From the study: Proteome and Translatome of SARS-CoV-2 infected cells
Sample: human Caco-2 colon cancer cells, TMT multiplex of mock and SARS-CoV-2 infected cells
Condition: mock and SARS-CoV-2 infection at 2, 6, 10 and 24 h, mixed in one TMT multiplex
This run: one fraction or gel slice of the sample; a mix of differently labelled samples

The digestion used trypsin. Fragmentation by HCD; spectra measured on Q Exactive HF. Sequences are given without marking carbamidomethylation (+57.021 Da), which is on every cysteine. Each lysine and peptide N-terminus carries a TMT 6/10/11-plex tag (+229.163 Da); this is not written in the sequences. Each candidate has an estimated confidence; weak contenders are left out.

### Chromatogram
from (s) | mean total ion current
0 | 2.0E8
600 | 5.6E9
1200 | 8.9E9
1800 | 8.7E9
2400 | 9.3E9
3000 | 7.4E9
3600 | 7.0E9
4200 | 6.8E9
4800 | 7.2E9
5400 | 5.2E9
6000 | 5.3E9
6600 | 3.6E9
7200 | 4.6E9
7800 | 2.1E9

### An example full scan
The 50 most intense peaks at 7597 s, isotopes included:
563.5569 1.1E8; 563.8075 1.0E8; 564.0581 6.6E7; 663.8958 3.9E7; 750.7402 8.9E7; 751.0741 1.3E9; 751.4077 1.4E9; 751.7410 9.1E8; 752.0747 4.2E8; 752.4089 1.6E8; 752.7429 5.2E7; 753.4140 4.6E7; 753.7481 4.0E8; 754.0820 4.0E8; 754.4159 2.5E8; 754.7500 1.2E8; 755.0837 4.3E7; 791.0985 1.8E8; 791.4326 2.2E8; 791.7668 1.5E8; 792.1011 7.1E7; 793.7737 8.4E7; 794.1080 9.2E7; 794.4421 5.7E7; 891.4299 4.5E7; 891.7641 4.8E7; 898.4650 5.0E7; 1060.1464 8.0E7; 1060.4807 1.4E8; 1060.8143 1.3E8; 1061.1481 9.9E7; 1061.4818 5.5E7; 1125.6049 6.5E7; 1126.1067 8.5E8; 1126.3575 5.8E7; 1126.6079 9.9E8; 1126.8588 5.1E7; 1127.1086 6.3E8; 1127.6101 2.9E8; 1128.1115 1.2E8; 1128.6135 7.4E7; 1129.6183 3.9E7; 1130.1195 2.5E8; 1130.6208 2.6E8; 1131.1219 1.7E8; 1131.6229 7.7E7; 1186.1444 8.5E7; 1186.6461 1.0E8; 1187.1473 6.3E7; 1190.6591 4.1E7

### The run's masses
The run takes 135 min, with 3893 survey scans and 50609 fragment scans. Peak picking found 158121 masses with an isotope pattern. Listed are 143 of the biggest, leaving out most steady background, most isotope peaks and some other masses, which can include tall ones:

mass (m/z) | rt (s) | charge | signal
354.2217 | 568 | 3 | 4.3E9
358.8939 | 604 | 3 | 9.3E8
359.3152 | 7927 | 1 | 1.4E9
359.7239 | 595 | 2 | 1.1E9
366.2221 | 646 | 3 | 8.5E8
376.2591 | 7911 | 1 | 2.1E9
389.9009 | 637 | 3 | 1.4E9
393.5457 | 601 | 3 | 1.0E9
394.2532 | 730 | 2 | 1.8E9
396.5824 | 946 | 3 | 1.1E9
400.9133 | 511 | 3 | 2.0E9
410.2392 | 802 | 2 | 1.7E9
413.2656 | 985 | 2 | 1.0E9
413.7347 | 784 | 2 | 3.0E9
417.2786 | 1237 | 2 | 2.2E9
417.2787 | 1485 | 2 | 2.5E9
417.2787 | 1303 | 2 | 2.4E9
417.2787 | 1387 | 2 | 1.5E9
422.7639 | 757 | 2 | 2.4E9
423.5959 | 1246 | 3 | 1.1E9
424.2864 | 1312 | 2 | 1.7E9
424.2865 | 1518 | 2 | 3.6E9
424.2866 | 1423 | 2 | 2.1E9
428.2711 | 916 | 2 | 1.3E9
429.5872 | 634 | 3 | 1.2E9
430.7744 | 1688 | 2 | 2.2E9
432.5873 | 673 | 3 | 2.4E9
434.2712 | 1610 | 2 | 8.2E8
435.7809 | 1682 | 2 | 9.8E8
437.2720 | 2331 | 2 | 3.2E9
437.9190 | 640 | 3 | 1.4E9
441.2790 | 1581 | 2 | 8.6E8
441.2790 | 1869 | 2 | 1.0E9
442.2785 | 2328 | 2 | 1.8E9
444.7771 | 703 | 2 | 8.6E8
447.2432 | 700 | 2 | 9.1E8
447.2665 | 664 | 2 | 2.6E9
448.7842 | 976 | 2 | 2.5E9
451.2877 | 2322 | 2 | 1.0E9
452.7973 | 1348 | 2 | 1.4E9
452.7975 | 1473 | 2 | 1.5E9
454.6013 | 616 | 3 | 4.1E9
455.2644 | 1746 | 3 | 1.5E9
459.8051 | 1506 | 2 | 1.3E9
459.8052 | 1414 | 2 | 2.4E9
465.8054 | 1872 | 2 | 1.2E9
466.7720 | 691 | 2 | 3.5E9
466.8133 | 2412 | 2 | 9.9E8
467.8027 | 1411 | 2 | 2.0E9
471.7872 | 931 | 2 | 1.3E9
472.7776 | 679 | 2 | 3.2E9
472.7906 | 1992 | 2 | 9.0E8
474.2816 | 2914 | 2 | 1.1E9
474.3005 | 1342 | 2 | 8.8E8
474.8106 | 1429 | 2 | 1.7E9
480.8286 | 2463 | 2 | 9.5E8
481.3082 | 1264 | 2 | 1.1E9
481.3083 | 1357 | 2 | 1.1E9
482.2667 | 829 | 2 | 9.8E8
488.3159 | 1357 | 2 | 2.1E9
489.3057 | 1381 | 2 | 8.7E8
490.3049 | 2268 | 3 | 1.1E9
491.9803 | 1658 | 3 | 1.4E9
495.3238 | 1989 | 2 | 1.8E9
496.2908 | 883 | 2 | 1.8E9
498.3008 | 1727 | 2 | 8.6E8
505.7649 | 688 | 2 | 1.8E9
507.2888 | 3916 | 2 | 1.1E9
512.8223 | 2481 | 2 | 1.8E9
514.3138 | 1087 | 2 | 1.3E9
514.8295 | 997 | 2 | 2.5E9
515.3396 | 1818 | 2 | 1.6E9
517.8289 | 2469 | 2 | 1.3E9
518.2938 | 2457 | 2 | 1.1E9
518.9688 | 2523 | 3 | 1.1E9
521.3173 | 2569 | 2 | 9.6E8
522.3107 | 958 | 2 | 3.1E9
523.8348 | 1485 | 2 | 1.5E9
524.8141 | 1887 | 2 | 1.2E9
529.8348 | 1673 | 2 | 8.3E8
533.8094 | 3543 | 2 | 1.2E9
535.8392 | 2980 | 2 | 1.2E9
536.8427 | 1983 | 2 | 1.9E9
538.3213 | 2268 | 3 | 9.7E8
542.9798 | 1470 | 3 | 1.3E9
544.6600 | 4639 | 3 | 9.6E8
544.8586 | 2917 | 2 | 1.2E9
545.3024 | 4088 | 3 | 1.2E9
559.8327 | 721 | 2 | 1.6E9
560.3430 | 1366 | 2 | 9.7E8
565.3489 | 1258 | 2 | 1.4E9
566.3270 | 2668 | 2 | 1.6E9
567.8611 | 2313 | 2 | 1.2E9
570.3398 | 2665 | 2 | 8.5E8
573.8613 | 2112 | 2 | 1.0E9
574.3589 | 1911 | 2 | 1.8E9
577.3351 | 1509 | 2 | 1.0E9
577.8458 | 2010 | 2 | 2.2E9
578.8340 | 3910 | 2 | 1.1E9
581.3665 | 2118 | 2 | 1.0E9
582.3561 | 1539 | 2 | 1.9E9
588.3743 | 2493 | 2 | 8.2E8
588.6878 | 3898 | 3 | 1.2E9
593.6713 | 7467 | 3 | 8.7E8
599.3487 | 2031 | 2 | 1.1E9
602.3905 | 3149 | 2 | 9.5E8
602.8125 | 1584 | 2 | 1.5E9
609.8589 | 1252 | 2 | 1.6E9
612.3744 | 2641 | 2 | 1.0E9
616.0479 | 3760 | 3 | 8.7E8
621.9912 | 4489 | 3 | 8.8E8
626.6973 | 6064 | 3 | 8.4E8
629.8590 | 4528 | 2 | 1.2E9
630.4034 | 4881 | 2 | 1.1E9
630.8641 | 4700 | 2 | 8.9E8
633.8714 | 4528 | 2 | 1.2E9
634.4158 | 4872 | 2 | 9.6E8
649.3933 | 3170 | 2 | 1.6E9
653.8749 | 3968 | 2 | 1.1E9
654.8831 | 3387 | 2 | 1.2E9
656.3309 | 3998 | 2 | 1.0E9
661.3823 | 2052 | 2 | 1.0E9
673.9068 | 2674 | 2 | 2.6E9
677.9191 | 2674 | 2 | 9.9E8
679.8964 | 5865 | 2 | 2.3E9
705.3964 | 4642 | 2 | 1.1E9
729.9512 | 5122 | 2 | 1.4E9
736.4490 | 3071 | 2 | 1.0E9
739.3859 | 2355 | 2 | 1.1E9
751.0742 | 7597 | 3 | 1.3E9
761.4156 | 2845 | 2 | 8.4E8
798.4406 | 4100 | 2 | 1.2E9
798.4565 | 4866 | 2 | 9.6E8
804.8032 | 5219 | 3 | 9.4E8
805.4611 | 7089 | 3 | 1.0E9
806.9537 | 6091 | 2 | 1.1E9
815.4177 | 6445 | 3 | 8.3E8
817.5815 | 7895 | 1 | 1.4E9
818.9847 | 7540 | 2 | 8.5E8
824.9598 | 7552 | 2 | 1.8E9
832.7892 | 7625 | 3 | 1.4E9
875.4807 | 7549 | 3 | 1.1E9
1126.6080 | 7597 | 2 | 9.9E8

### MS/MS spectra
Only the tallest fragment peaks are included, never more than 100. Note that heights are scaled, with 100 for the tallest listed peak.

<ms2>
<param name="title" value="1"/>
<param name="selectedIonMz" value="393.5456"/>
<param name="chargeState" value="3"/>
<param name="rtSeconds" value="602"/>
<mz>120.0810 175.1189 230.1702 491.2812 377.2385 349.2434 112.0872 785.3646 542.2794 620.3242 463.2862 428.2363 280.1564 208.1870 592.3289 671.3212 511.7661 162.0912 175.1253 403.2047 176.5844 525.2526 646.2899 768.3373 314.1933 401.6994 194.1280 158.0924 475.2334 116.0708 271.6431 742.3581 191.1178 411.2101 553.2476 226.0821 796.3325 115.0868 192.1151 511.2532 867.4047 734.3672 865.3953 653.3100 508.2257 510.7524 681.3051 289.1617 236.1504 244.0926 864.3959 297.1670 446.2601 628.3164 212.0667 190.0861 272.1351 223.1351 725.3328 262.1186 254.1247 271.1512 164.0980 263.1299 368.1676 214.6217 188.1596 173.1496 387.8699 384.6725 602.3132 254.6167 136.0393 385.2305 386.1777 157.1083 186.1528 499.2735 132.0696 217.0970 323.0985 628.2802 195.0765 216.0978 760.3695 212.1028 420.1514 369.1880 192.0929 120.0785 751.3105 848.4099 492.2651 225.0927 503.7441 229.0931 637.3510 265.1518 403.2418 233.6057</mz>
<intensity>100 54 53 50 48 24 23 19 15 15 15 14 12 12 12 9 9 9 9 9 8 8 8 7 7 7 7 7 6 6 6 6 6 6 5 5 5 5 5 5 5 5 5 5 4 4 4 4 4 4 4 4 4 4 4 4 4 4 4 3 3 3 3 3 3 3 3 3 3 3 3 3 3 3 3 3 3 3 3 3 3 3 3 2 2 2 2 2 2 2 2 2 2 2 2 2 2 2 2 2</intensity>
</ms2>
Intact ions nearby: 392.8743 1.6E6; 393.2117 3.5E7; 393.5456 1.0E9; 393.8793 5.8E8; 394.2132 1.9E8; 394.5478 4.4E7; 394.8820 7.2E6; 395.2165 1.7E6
Call: FNENNRR (0.99)
Protein: Galectin-3 (LGALS3, P17931)
Fragment ions: 112.0872 -> R-NH3 immonium, 120.0810 -> F immonium, 157.1083 -> y1-H2O, 158.0924 -> y1-NH3, 175.1189 -> y1, 214.6217 -> y3-NH3 2+, 216.0978 -> internal NE-CO, 223.1351 -> y3 2+, 226.0821 -> internal NE-H2O, 229.0931 -> internal NN, 230.1702 -> cleaved tag, 244.0926 -> internal NE, 271.1512 -> internal NR, 271.6431 -> y4-NH3 2+, 280.1564 -> y4 2+, 314.1933 -> y2-NH3, 349.2434 -> a1, 377.2385 -> b1, 387.8699 -> precursor-NH3 3+, 401.6994 -> y6 2+, 428.2363 -> y3-NH3, 463.2862 -> a2, 491.2812 -> b2, 542.2794 -> y4-NH3, 592.3289 -> a3, 602.3132 -> b3-H2O, 620.3242 -> b3, 671.3212 -> y5-NH3, 734.3672 -> b4, 785.3646 -> y6-NH3, 848.4099 -> b5

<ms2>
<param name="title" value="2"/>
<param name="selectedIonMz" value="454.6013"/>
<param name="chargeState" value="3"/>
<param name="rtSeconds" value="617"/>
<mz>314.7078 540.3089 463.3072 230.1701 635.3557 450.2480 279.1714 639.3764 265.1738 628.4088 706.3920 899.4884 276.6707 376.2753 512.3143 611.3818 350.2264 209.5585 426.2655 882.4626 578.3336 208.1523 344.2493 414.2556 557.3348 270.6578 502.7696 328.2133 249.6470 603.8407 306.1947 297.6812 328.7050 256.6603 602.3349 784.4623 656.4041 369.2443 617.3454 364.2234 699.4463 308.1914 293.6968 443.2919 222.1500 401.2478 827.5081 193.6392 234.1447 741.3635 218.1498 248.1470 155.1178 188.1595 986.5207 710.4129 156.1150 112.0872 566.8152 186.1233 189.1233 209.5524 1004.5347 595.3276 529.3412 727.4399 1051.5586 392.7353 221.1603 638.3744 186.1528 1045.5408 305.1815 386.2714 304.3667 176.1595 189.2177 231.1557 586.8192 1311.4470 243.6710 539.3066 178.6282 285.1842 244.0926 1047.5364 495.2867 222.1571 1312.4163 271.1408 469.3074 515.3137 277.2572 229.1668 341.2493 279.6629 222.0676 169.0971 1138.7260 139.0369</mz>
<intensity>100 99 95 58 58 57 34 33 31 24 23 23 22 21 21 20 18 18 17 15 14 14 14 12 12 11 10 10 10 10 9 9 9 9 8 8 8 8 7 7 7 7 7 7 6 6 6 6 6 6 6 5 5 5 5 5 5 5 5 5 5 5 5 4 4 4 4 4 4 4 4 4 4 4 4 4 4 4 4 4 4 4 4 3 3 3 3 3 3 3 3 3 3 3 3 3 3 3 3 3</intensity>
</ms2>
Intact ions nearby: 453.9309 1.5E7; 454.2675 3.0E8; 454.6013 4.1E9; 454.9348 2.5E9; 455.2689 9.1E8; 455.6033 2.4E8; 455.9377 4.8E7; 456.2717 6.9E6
Call: RGNVAGDSK (0.99)
Protein: Elongation factor 1-alpha 1 (EEF1A1, P68104) (or a close relative)
Fragment ions: 112.0872 -> R-NH3 immonium, 193.6392 -> b1 2+, 222.1500 -> b2 2+, 230.1701 -> cleaved tag, 244.0926 -> internal AGD, 270.6578 -> b3-NH3 2+, 271.1408 -> internal GNV, 279.1714 -> b3 2+, 328.7050 -> b4 2+, 364.2234 -> b5 2+, 376.2753 -> y1, 386.2714 -> b1, 392.7353 -> b6 2+, 426.2655 -> b2-NH3, 443.2919 -> b2, 450.2480 -> b7 2+, 463.3072 -> y2, 529.3412 -> a3, 540.3089 -> b3-NH3, 557.3348 -> b3, 578.3336 -> y3, 617.3454 -> y4-H2O, 628.4088 -> a4, 635.3557 -> y4, 639.3764 -> b4-NH3, 656.4041 -> b4, 699.4463 -> a5, 706.3920 -> y5, 710.4129 -> b5-NH3, 727.4399 -> b5, 784.4623 -> b6, 882.4626 -> b7-NH3, 899.4884 -> b7, 986.5207 -> b8

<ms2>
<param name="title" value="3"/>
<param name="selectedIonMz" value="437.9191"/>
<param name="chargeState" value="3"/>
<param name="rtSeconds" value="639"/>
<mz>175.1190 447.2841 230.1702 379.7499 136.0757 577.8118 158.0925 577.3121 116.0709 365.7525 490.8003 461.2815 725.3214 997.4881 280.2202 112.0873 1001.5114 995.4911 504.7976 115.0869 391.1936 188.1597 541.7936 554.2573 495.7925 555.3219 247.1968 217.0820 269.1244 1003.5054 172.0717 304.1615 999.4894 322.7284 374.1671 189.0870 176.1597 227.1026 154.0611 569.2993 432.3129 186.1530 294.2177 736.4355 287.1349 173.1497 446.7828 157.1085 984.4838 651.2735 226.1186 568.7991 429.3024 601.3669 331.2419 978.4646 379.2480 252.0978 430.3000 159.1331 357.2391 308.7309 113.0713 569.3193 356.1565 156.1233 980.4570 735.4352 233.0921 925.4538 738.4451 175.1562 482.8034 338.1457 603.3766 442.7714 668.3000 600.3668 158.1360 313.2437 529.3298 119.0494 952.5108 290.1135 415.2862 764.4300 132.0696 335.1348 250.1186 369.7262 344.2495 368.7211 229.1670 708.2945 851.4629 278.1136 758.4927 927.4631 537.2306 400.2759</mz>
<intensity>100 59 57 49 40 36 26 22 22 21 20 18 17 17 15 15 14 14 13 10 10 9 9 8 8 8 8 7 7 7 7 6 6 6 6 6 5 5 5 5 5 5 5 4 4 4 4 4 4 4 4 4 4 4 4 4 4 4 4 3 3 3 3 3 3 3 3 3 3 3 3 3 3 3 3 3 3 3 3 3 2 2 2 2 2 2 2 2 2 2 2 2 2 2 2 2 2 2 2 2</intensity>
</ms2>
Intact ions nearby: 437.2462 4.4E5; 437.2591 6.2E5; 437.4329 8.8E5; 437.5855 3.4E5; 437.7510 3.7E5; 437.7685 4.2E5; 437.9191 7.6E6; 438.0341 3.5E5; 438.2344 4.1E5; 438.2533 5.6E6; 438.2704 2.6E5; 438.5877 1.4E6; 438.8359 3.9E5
Call: KGNYSER (0.99)
Protein: Histone H2A type 1-B/E (H2AC4, P04908) (or a close relative)
Fragment ions: 112.0873 -> R-NH3 immonium, 136.0757 -> Y immonium, 157.1085 -> y1-H2O, 158.0925 -> y1-NH3, 175.1190 -> y1, 230.1702 -> cleaved tag, 287.1349 -> y2-NH3, 294.2177 -> b1 2+, 304.1615 -> y2, 322.7284 -> b2 2+, 335.1348 -> internal GNY, 374.1671 -> y3-NH3, 379.7499 -> b3 2+, 391.1936 -> y3, 461.2815 -> b4 2+, 495.7925 -> b5-H2O 2+, 504.7976 -> b5 2+, 537.2306 -> y4-NH3, 554.2573 -> y4, 569.3193 -> b6 2+, 651.2735 -> y5-NH3, 668.3000 -> y5, 708.2945 -> y6-NH3, 725.3214 -> y6, 758.4927 -> b3

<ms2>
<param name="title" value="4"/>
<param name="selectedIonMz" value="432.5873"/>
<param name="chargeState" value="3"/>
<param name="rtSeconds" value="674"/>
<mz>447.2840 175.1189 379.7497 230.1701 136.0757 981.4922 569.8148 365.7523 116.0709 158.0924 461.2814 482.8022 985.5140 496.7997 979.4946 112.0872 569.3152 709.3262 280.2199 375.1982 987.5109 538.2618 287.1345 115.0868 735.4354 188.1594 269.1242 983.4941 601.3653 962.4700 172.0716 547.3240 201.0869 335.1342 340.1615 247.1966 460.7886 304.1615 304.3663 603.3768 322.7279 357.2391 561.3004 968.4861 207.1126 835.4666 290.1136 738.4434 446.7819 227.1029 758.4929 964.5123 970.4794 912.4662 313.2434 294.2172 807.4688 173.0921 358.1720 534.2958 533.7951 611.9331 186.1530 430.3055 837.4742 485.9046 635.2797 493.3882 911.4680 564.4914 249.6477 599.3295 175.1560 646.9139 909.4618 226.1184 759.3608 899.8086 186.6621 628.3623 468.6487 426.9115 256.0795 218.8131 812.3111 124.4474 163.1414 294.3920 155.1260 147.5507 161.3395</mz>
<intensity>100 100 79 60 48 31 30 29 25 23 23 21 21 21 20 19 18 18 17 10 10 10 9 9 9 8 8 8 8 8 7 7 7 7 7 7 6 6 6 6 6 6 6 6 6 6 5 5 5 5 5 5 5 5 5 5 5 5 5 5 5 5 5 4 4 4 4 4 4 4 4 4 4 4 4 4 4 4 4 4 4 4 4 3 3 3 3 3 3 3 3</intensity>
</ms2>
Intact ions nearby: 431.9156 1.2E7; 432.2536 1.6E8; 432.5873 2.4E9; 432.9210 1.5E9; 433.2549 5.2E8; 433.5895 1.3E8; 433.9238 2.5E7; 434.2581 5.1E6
Call: KGNYAER (0.99)
Protein: Histone H2A type 1-C (H2AC6, Q93077) (or a close relative)
Fragment ions: 112.0872 -> R-NH3 immonium, 136.0757 -> Y immonium, 158.0924 -> y1-NH3, 175.1189 -> y1, 230.1701 -> cleaved tag, 287.1345 -> y2-NH3, 294.2172 -> b1 2+, 304.1615 -> y2, 322.7279 -> b2 2+, 335.1342 -> internal GNY, 358.1720 -> y3-NH3, 375.1982 -> y3, 379.7497 -> b3 2+, 426.9115 -> precursor-NH3 3+, 461.2814 -> b4 2+, 496.7997 -> b5 2+, 538.2618 -> y4, 635.2797 -> y5-NH3, 709.3262 -> y6, 758.4929 -> b3

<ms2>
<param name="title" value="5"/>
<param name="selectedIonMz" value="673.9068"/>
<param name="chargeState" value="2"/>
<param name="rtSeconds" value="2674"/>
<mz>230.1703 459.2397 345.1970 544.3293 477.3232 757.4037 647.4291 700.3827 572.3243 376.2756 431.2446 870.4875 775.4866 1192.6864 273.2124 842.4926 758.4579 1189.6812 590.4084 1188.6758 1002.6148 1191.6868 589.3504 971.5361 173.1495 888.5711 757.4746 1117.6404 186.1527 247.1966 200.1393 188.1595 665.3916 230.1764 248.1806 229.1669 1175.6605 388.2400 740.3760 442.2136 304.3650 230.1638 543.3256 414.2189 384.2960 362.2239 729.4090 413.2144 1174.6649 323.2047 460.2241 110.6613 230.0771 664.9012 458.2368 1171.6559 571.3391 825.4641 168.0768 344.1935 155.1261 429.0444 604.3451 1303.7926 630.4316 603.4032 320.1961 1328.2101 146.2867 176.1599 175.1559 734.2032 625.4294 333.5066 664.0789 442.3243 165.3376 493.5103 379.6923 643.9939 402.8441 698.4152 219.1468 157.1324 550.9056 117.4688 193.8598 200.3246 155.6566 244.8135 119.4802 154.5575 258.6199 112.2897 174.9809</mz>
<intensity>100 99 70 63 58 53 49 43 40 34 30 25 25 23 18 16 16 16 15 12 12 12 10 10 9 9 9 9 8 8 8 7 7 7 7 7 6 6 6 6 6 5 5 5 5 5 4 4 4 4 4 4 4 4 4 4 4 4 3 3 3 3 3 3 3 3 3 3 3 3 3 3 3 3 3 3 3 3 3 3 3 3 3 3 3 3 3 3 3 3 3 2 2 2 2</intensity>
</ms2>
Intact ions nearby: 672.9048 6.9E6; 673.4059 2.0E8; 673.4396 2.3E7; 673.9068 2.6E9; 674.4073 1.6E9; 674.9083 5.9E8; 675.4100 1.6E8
Call: DNIQGITK (0.99)
Protein: Histone H4 (H4C1, P62805) (or a close relative)
Fragment ions: 230.1703 -> cleaved tag, 345.1970 -> b1, 376.2756 -> y1, 413.2144 -> internal NIQG, 431.2446 -> a2, 442.2136 -> b2-NH3, 459.2397 -> b2, 477.3232 -> y2, 544.3293 -> a3, 572.3243 -> b3, 590.4084 -> y3, 647.4291 -> y4, 664.9012 -> precursor-H2O 2+, 665.3916 -> precursor-NH3 2+, 700.3827 -> b4, 729.4090 -> a5, 740.3760 -> b5-NH3, 757.4037 -> b5, 757.4746 -> y5-H2O, 758.4579 -> y5-NH3, 775.4866 -> y5, 842.4926 -> a6, 870.4875 -> b6, 888.5711 -> y6, 971.5361 -> b7, 1002.6148 -> y7

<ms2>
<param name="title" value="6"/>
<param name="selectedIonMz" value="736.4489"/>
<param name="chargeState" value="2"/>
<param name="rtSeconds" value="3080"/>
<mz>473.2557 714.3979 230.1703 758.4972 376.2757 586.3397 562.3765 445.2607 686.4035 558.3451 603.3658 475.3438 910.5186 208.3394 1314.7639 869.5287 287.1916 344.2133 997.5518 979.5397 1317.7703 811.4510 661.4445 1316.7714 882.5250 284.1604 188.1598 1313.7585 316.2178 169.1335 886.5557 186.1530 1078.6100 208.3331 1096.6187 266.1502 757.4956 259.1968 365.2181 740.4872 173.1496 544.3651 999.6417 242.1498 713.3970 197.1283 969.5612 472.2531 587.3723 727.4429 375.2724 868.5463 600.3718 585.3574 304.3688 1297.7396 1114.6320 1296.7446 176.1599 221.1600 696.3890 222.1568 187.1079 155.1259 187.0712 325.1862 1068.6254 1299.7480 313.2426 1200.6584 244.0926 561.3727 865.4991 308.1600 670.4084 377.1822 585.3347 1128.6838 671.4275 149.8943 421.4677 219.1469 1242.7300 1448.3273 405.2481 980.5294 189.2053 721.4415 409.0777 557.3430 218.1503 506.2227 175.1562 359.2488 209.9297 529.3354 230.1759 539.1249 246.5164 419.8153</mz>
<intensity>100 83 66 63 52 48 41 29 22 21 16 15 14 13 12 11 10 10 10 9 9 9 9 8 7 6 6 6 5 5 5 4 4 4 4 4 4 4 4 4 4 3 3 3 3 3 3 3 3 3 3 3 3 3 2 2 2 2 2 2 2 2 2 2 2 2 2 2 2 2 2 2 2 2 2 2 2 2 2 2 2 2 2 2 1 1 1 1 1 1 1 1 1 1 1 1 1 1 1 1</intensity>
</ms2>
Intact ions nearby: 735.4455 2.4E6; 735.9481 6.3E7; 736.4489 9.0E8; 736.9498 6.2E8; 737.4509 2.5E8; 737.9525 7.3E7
Call: GGEIQPVSVK (0.99)
Protein: 10 kDa heat shock protein, mitochondrial (HSPE1, P61604)
Fragment ions: 169.1335 -> internal PV-CO, 187.0712 -> internal GE, 187.1079 -> internal VS, 197.1283 -> internal PV, 230.1703 -> cleaved tag, 242.1498 -> internal IQ, 259.1968 -> a1, 266.1502 -> internal PVS-H2O, 284.1604 -> internal PVS, 287.1916 -> b1, 316.2178 -> a2, 325.1862 -> internal QPV, 344.2133 -> b2, 359.2488 -> y1-NH3, 376.2757 -> y1, 445.2607 -> a3, 473.2557 -> b3, 475.3438 -> y2, 544.3651 -> y3-H2O, 558.3451 -> a4, 562.3765 -> y3, 586.3397 -> b4, 661.4445 -> y4, 686.4035 -> a5, 696.3890 -> b5-H2O, 714.3979 -> b5, 727.4429 -> precursor-H2O 2+, 740.4872 -> y5-H2O, 758.4972 -> y5, 811.4510 -> b6, 868.5463 -> y6-H2O, 869.5287 -> y6-NH3, 882.5250 -> a7, 886.5557 -> y6, 910.5186 -> b7, 969.5612 -> a8, 979.5397 -> b8-H2O, 980.5294 -> b8-NH3, 997.5518 -> b8, 999.6417 -> y7, 1068.6254 -> a9, 1078.6100 -> b9-H2O, 1096.6187 -> b9, 1128.6838 -> y8

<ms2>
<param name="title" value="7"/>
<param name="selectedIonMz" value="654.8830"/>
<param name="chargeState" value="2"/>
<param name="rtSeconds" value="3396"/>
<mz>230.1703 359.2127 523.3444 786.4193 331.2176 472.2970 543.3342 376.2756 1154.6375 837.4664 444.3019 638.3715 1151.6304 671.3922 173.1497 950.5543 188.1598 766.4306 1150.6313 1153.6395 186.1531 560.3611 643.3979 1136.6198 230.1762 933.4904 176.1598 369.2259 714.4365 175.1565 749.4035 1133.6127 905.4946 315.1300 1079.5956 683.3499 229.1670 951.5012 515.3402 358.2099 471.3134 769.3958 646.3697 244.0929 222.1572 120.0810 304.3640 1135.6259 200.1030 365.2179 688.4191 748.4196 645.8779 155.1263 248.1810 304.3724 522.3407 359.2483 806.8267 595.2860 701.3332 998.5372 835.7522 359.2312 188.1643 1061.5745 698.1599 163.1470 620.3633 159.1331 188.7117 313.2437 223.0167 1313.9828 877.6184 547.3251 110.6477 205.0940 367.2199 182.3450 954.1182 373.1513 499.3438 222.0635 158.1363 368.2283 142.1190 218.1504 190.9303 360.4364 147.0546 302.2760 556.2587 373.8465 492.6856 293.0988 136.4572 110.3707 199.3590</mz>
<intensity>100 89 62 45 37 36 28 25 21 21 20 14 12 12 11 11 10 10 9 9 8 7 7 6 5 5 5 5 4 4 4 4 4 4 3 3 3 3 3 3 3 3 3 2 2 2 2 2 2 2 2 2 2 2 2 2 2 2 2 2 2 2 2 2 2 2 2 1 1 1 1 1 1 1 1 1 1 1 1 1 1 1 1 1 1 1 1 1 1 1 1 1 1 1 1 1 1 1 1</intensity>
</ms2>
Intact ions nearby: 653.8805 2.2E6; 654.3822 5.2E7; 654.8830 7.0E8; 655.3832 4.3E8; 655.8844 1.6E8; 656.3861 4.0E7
Call: EIAQDFK (0.99)
Protein: Histone H3.1 (H3C1, P68431) (or a close relative)
Fragment ions: 120.0810 -> F immonium, 200.1030 -> internal AQ, 230.1703 -> cleaved tag, 244.0929 -> internal QD, 315.1300 -> internal AQD, 331.2176 -> a1, 359.2127 -> b1, 359.2483 -> y1-NH3, 376.2756 -> y1, 444.3019 -> a2, 472.2970 -> b2, 515.3402 -> a3, 523.3444 -> y2, 543.3342 -> b3, 620.3633 -> y3-H2O, 638.3715 -> y3, 643.3979 -> a4, 645.8779 -> precursor-H2O 2+, 646.3697 -> precursor-NH3 2+, 671.3922 -> b4, 748.4196 -> y4-H2O, 749.4035 -> y4-NH3, 766.4306 -> y4, 769.3958 -> b5-NH3, 786.4193 -> b5, 837.4664 -> y5, 905.4946 -> a6, 933.4904 -> b6, 950.5543 -> y6

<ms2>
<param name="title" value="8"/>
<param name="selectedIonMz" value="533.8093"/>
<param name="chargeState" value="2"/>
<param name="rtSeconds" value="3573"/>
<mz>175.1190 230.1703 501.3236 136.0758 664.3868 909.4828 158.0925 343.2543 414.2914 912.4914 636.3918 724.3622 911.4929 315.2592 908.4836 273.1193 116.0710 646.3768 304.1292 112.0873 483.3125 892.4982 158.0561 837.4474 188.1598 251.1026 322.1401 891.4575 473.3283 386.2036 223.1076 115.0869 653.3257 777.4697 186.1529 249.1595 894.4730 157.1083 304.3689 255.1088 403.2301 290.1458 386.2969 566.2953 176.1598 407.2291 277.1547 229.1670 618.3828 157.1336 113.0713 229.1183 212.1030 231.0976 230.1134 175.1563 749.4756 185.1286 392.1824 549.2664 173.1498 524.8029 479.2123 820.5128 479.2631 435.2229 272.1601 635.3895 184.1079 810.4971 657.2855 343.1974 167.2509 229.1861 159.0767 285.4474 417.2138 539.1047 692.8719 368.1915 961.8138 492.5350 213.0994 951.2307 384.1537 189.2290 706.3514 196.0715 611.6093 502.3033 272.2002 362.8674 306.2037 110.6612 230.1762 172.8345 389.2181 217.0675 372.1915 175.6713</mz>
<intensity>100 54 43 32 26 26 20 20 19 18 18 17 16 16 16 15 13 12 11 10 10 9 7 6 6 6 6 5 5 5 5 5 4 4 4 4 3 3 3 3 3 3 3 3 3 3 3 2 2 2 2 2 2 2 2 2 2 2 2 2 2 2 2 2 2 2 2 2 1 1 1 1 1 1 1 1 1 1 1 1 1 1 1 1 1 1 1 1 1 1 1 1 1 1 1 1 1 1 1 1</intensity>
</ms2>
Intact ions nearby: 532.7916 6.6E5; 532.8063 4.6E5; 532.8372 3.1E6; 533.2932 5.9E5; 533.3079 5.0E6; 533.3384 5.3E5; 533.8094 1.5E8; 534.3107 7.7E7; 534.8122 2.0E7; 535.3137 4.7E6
Call: LASYLDR (0.99)
Protein: Keratin, type I cytoskeletal 18 (KRT18, P05783) (or a close relative)
Fragment ions: 112.0873 -> R-NH3 immonium, 136.0758 -> Y immonium, 157.1083 -> y1-H2O, 158.0925 -> y1-NH3, 159.0767 -> internal AS, 175.1190 -> y1, 223.1076 -> internal SY-CO, 229.1183 -> internal LD, 230.1703 -> cleaved tag, 249.1595 -> internal YL-CO, 251.1026 -> internal SY, 273.1193 -> y2-NH3, 277.1547 -> internal YL, 290.1458 -> y2, 304.1292 -> internal ASY-H2O, 315.2592 -> a1, 322.1401 -> internal ASY, 343.2543 -> b1, 386.2036 -> y3-NH3, 386.2969 -> a2, 392.1824 -> internal YLD, 403.2301 -> y3, 414.2914 -> b2, 435.2229 -> internal ASYL, 473.3283 -> a3, 479.2123 -> internal SYLD, 483.3125 -> b3-H2O, 501.3236 -> b3, 524.8029 -> precursor-H2O 2+, 549.2664 -> y4-NH3, 566.2953 -> y4, 636.3918 -> a4, 646.3768 -> b4-H2O, 653.3257 -> y5, 664.3868 -> b4, 706.3514 -> y6-H2O, 724.3622 -> y6, 749.4756 -> a5, 777.4697 -> b5, 892.4982 -> b6

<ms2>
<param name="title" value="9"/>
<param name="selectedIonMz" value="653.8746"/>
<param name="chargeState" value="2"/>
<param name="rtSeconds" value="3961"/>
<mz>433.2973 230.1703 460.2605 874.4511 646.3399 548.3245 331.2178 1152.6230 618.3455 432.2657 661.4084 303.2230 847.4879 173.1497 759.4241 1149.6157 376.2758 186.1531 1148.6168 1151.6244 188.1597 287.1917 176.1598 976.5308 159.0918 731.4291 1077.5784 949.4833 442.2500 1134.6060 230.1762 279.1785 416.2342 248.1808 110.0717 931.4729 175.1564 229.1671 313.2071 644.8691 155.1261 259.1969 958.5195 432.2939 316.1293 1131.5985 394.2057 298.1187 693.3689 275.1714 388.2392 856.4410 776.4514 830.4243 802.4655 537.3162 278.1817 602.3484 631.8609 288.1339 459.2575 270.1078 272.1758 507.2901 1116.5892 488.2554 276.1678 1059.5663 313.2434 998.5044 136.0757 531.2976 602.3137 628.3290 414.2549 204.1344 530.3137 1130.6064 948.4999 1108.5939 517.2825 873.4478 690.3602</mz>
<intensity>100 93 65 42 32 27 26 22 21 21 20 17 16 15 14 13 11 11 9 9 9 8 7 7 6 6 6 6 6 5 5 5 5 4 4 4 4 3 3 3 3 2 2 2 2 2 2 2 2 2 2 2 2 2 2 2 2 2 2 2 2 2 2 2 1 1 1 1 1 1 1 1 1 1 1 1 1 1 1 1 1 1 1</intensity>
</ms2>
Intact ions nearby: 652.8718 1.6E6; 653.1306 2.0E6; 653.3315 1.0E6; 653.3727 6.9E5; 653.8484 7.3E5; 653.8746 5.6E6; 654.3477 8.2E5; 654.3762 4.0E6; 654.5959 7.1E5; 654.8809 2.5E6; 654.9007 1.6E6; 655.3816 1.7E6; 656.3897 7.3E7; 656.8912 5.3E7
Call: TEWLDGK (0.99)
Protein: Peptidyl-prolyl cis-trans isomerase A (PPIA, P62937) (or a close relative)
Fragment ions: 159.0918 -> W immonium, 230.1703 -> cleaved tag, 288.1339 -> internal EW-CO, 298.1187 -> internal EW-H2O, 303.2230 -> a1, 316.1293 -> internal EW, 331.2178 -> b1, 376.2758 -> y1, 432.2657 -> a2, 433.2973 -> y2, 442.2500 -> b2-H2O, 460.2605 -> b2, 530.3137 -> y3-H2O, 531.2976 -> y3-NH3, 548.3245 -> y3, 618.3455 -> a3, 628.3290 -> b3-H2O, 644.8691 -> precursor-H2O 2+, 646.3399 -> b3, 661.4084 -> y4, 731.4291 -> a4, 759.4241 -> b4, 847.4879 -> y5, 856.4410 -> b5-H2O, 874.4511 -> b5, 931.4729 -> b6, 958.5195 -> y6-H2O, 976.5308 -> y6

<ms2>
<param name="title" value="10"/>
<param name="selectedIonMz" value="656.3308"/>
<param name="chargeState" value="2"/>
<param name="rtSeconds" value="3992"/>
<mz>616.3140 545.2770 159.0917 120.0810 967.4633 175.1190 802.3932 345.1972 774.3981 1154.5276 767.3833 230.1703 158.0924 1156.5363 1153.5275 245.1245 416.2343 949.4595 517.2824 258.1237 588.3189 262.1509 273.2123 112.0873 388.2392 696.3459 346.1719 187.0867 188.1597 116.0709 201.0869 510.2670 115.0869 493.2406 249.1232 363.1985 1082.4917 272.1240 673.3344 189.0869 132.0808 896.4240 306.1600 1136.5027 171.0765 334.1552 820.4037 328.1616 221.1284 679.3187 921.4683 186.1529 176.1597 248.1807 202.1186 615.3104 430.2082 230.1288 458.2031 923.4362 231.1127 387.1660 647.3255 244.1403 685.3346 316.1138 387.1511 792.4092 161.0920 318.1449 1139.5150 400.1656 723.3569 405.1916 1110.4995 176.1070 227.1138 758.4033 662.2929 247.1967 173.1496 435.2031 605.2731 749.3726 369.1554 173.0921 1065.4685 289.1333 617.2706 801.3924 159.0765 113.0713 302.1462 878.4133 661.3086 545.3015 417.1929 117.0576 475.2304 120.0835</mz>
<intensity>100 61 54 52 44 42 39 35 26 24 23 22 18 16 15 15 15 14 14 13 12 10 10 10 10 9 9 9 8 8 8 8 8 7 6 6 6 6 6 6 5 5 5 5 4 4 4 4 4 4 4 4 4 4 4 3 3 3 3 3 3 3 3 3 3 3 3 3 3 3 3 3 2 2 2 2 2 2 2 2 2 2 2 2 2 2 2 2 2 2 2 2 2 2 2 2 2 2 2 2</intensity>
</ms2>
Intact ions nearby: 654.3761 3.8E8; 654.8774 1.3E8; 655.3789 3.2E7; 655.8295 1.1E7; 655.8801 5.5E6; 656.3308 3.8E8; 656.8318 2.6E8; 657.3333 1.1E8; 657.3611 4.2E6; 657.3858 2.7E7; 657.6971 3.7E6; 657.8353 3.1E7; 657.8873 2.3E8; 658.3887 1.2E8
Call: DAEAWFTSR (0.99)
Protein: Keratin, type I cytoskeletal 19 (KRT19, P08727) (or a close relative)
Fragment ions: 112.0873 -> R-NH3 immonium, 120.0810 -> F immonium, 158.0924 -> y1-NH3, 159.0917 -> W immonium, 161.0920 -> internal TS-CO, 171.0765 -> internal TS-H2O, 173.0921 -> internal AE-CO, 175.1190 -> y1, 189.0869 -> internal TS, 201.0869 -> internal AE, 221.1284 -> internal FT-CO, 230.1288 -> internal AW-CO, 230.1703 -> cleaved tag, 231.1127 -> internal FT-H2O, 244.1403 -> y2-H2O, 245.1245 -> y2-NH3, 249.1232 -> internal FT, 258.1237 -> internal AW, 262.1509 -> y2, 272.1240 -> internal AEA, 306.1600 -> internal WF-CO, 334.1552 -> internal WF, 345.1972 -> b1, 346.1719 -> y3-NH3, 363.1985 -> y3, 369.1554 -> internal EAW-H2O, 387.1660 -> internal EAW, 388.2392 -> a2, 405.1916 -> internal AWF, 416.2343 -> b2, 417.1929 -> internal WFT-H2O, 435.2031 -> internal WFT, 458.2031 -> internal AEAW, 475.2304 -> y8-H2O 2+, 493.2406 -> y4-NH3, 510.2670 -> y4, 517.2824 -> a3, 545.2770 -> b3, 588.3189 -> a4, 616.3140 -> b4, 647.3255 -> precursor-H2O 2+, 679.3187 -> y5-NH3, 696.3459 -> y5, 749.3726 -> y6-H2O, 767.3833 -> y6, 774.3981 -> a5, 802.3932 -> b5, 878.4133 -> y7-H2O, 896.4240 -> y7, 921.4683 -> a6, 949.4595 -> b6, 967.4633 -> y8

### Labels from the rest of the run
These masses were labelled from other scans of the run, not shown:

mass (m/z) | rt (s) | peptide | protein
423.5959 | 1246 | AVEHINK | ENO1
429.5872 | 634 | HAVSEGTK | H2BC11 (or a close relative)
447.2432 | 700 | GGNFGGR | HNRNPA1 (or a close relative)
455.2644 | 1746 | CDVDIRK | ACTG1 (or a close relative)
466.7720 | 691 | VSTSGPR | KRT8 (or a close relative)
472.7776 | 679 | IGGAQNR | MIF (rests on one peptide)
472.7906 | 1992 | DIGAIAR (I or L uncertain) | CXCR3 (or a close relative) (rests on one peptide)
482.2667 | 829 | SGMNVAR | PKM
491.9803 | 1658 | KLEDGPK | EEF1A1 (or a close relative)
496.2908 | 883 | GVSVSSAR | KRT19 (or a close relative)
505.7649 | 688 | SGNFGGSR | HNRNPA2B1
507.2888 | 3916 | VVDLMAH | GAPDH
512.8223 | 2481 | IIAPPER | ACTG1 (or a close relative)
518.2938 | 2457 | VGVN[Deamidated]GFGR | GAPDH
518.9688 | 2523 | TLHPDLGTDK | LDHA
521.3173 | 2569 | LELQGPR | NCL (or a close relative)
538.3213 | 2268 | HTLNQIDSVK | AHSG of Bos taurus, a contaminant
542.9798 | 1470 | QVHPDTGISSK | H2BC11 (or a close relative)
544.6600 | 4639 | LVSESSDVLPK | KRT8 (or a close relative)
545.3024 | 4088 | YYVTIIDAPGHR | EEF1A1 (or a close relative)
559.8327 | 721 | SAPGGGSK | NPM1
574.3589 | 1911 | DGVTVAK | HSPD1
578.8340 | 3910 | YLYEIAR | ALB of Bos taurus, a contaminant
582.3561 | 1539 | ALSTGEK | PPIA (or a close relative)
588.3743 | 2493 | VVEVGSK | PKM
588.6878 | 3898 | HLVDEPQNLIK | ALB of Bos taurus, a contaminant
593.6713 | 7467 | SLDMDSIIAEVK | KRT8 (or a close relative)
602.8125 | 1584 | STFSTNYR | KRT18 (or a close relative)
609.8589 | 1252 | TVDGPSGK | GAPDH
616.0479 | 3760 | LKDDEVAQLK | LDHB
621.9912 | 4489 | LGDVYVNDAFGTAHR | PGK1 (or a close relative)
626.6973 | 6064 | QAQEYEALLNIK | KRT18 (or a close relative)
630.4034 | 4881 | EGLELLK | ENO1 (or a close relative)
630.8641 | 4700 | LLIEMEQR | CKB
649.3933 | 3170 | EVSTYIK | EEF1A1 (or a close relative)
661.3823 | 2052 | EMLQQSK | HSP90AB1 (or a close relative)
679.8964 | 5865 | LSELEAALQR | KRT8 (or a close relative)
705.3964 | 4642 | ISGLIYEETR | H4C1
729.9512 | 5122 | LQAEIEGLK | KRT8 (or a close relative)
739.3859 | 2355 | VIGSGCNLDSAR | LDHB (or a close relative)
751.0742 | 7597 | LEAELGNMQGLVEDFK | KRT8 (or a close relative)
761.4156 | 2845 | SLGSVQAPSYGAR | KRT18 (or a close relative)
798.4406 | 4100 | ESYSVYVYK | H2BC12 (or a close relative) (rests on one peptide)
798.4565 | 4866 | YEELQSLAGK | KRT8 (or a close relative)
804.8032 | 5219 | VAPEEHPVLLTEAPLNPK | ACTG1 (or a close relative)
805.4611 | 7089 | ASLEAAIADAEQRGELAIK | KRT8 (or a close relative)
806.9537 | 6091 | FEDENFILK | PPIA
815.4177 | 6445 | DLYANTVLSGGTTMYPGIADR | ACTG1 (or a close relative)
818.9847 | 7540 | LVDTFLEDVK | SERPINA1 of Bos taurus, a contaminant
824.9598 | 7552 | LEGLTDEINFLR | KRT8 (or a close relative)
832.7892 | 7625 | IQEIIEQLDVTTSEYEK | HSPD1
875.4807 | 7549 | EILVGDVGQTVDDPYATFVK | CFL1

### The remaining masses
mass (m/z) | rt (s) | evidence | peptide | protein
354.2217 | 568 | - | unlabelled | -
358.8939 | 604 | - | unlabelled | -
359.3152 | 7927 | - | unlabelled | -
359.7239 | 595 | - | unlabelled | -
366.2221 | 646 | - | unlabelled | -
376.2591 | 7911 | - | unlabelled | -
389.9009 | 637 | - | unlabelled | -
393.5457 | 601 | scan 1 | FNENNRR | LGALS3
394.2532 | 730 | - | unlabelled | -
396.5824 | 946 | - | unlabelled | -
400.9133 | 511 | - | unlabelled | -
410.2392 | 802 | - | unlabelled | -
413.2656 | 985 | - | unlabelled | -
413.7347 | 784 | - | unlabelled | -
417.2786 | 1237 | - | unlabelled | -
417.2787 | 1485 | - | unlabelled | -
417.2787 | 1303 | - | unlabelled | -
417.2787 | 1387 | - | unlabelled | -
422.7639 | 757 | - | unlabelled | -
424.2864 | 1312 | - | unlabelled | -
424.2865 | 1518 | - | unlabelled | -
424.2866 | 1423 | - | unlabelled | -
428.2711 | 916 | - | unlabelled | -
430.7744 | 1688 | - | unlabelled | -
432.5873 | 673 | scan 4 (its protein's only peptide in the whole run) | KGNYAER | H2AC6 (or a close relative) (rests on one peptide)
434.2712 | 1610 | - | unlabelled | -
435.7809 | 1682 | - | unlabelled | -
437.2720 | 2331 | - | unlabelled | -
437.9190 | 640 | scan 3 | KGNYSER | H2AC4 (or a close relative)
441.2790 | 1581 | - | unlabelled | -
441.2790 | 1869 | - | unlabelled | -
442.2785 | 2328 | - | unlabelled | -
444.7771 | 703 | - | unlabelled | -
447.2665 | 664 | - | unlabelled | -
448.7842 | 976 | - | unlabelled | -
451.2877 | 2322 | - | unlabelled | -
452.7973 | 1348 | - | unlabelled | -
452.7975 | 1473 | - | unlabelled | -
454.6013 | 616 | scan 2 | RGNVAGDSK | EEF1A1 (or a close relative)
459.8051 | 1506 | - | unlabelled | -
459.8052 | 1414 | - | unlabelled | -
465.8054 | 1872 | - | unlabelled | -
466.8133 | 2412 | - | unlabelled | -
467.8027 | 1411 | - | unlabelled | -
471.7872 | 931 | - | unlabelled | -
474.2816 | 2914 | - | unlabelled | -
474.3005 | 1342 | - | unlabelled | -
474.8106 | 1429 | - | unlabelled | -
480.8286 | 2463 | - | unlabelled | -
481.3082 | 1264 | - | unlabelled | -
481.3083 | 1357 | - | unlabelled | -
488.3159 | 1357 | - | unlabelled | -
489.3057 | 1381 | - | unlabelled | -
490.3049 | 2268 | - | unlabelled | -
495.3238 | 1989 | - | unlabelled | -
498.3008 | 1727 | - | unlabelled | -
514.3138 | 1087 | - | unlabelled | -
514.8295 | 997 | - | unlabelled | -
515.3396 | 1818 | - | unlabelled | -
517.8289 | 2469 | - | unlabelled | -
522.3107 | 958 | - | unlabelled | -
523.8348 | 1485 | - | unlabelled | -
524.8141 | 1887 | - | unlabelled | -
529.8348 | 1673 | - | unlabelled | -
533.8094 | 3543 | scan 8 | LASYLDR | KRT18 (or a close relative)
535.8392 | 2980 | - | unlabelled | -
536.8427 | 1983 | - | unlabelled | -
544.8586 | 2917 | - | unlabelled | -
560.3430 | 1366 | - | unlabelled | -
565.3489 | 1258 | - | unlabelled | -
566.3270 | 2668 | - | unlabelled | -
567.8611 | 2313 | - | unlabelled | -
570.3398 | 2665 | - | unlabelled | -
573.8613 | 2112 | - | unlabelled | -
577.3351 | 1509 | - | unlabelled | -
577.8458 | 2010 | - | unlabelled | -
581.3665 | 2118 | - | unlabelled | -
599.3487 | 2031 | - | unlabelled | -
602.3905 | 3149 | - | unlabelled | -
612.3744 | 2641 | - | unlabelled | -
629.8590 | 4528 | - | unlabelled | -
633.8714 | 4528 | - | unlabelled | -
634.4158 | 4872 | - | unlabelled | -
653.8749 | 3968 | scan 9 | TEWLDGK | PPIA (or a close relative)
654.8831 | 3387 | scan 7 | EIAQDFK | H3C1 (or a close relative)
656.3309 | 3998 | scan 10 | DAEAWFTSR | KRT19 (or a close relative)
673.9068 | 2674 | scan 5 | DNIQGITK | H4C1 (or a close relative)
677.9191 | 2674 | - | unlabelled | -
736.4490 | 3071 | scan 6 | GGEIQPVSVK | HSPE1
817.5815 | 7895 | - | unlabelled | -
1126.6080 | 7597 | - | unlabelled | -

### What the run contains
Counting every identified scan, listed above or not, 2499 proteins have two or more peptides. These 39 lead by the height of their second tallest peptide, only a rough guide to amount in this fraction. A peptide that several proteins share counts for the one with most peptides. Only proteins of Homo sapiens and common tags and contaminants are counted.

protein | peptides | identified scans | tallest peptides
Keratin, type II cytoskeletal 8 (KRT8, P05787) | 39 | 253 | 3.5E9 2.3E9 1.8E9
Elongation factor 1-alpha 1 (EEF1A1, P68104) (or a close relative) | 14 | 66 | 4.1E9 1.6E9 1.4E9
Actin, cytoplasmic 2 (ACTG1, P63261) (or a close relative) | 26 | 136 | 1.8E9 1.5E9 9.4E8
60 kDa heat shock protein, mitochondrial (HSPD1, P10809) | 28 | 131 | 1.8E9 1.4E9 6.4E8
Keratin, type I cytoskeletal 18 (KRT18, P05783) | 35 | 108 | 1.5E9 1.2E9 8.4E8
Albumin (ALB, P02769, Bos taurus), a common contaminant | 25 | 68 | 1.7E9 1.2E9 1.1E9
Histone H2B type 1-J (H2BC11, P06899) (or a close relative) | 10 | 20 | 1.3E9 1.2E9 5.7E8
Histone H3.1 (H3C1, P68431) (or a close relative) | 5 | 18 | 2.6E9 1.2E9 6.3E7
Alpha-enolase (ENO1, P06733) | 16 | 76 | 1.1E9 1.1E9 4.1E8
Glyceraldehyde-3-phosphate dehydrogenase (GAPDH, P04406) | 12 | 61 | 1.6E9 1.1E9 1.1E9
Peptidyl-prolyl cis-trans isomerase A (PPIA, P62937) | 11 | 45 | 1.9E9 1.1E9 1.1E9
Histone H4 (H4C1, P62805) | 9 | 28 | 2.6E9 1.1E9 4.6E8
Keratin, type I cytoskeletal 19 (KRT19, P08727) | 28 | 80 | 1.8E9 1.0E9 6.3E8
L-lactate dehydrogenase B chain (LDHB, P07195) | 8 | 38 | 1.1E9 8.7E8 2.8E8
Pyruvate kinase PKM (PKM, P14618) | 20 | 85 | 9.8E8 8.2E8 5.0E8
Peroxiredoxin-1 (PRDX1, Q06830) | 6 | 19 | 1.1E9 7.3E8 4.0E7
Galectin-3 (LGALS3, P17931) | 7 | 26 | 1.0E9 7.1E8 6.7E8
Heterogeneous nuclear ribonucleoproteins A2/B1 (HNRNPA2B1, P22626) | 14 | 44 | 1.8E9 7.0E8 5.3E8
Heat shock protein HSP 90-beta (HSP90AB1, P08238) | 21 | 74 | 1.0E9 6.7E8 4.9E8
Cofilin-1 (CFL1, P23528) | 7 | 17 | 1.1E9 6.6E8 6.2E8
Phosphoglycerate kinase 1 (PGK1, P00558) | 9 | 48 | 8.8E8 6.5E8 3.9E8
Protein disulfide-isomerase (P4HB, P07237) | 16 | 37 | 7.4E8 6.5E8 2.8E8
Heat shock cognate 71 kDa protein (HSPA8, P11142) | 18 | 72 | 6.3E8 6.2E8 5.0E8
Creatine kinase B-type (CKB, P12277) | 12 | 43 | 8.9E8 6.2E8 5.6E8
Histone H2A type 1-B/E (H2AC4, P04908) (or a close relative) | 4 | 14 | 1.4E9 6.1E8 2.7E7
Alpha-1-antiproteinase (SERPINA1, P34955, Bos taurus), a common contaminant | 9 | 28 | 8.5E8 5.9E8 3.3E8
Transketolase (TKT, P29401) | 19 | 43 | 6.3E8 5.4E8 3.2E8
Annexin A2 (ANXA2, P07355) | 18 | 56 | 8.1E8 5.1E8 3.1E8
Nucleolin (NCL, P19338) | 12 | 25 | 9.6E8 4.9E8 4.0E8
Endoplasmic reticulum chaperone BiP (HSPA5, P11021) | 24 | 58 | 6.0E8 4.8E8 3.0E8
Heterogeneous nuclear ribonucleoprotein U (HNRNPU, Q00839) | 12 | 21 | 5.2E8 4.7E8 1.2E8
Profilin-1 (PFN1, P07737) | 7 | 17 | 4.8E8 4.6E8 2.3E7
Nucleophosmin (NPM1, P06748) | 10 | 30 | 1.6E9 4.4E8 1.4E8
Aldo-keto reductase family 1 member C1 (AKR1C1, Q04828) (or a close relative) | 8 | 19 | 4.5E8 4.3E8 9.9E7
Myosin-9 (MYH9, P35579) | 50 | 107 | 4.4E8 4.2E8 2.8E8
Triosephosphate isomerase (TPI1, P60174) | 10 | 25 | 8.1E8 4.2E8 1.9E8
Glucose-6-phosphate isomerase (GPI, P06744) | 13 | 36 | 5.8E8 4.0E8 2.7E8
Isocitrate dehydrogenase [NADP] cytoplasmic (IDH1, O75874) | 12 | 31 | 4.0E8 4.0E8 2.0E8
Thioredoxin (TXN, P10599) | 4 | 11 | 5.0E8 4.0E8 5.0E7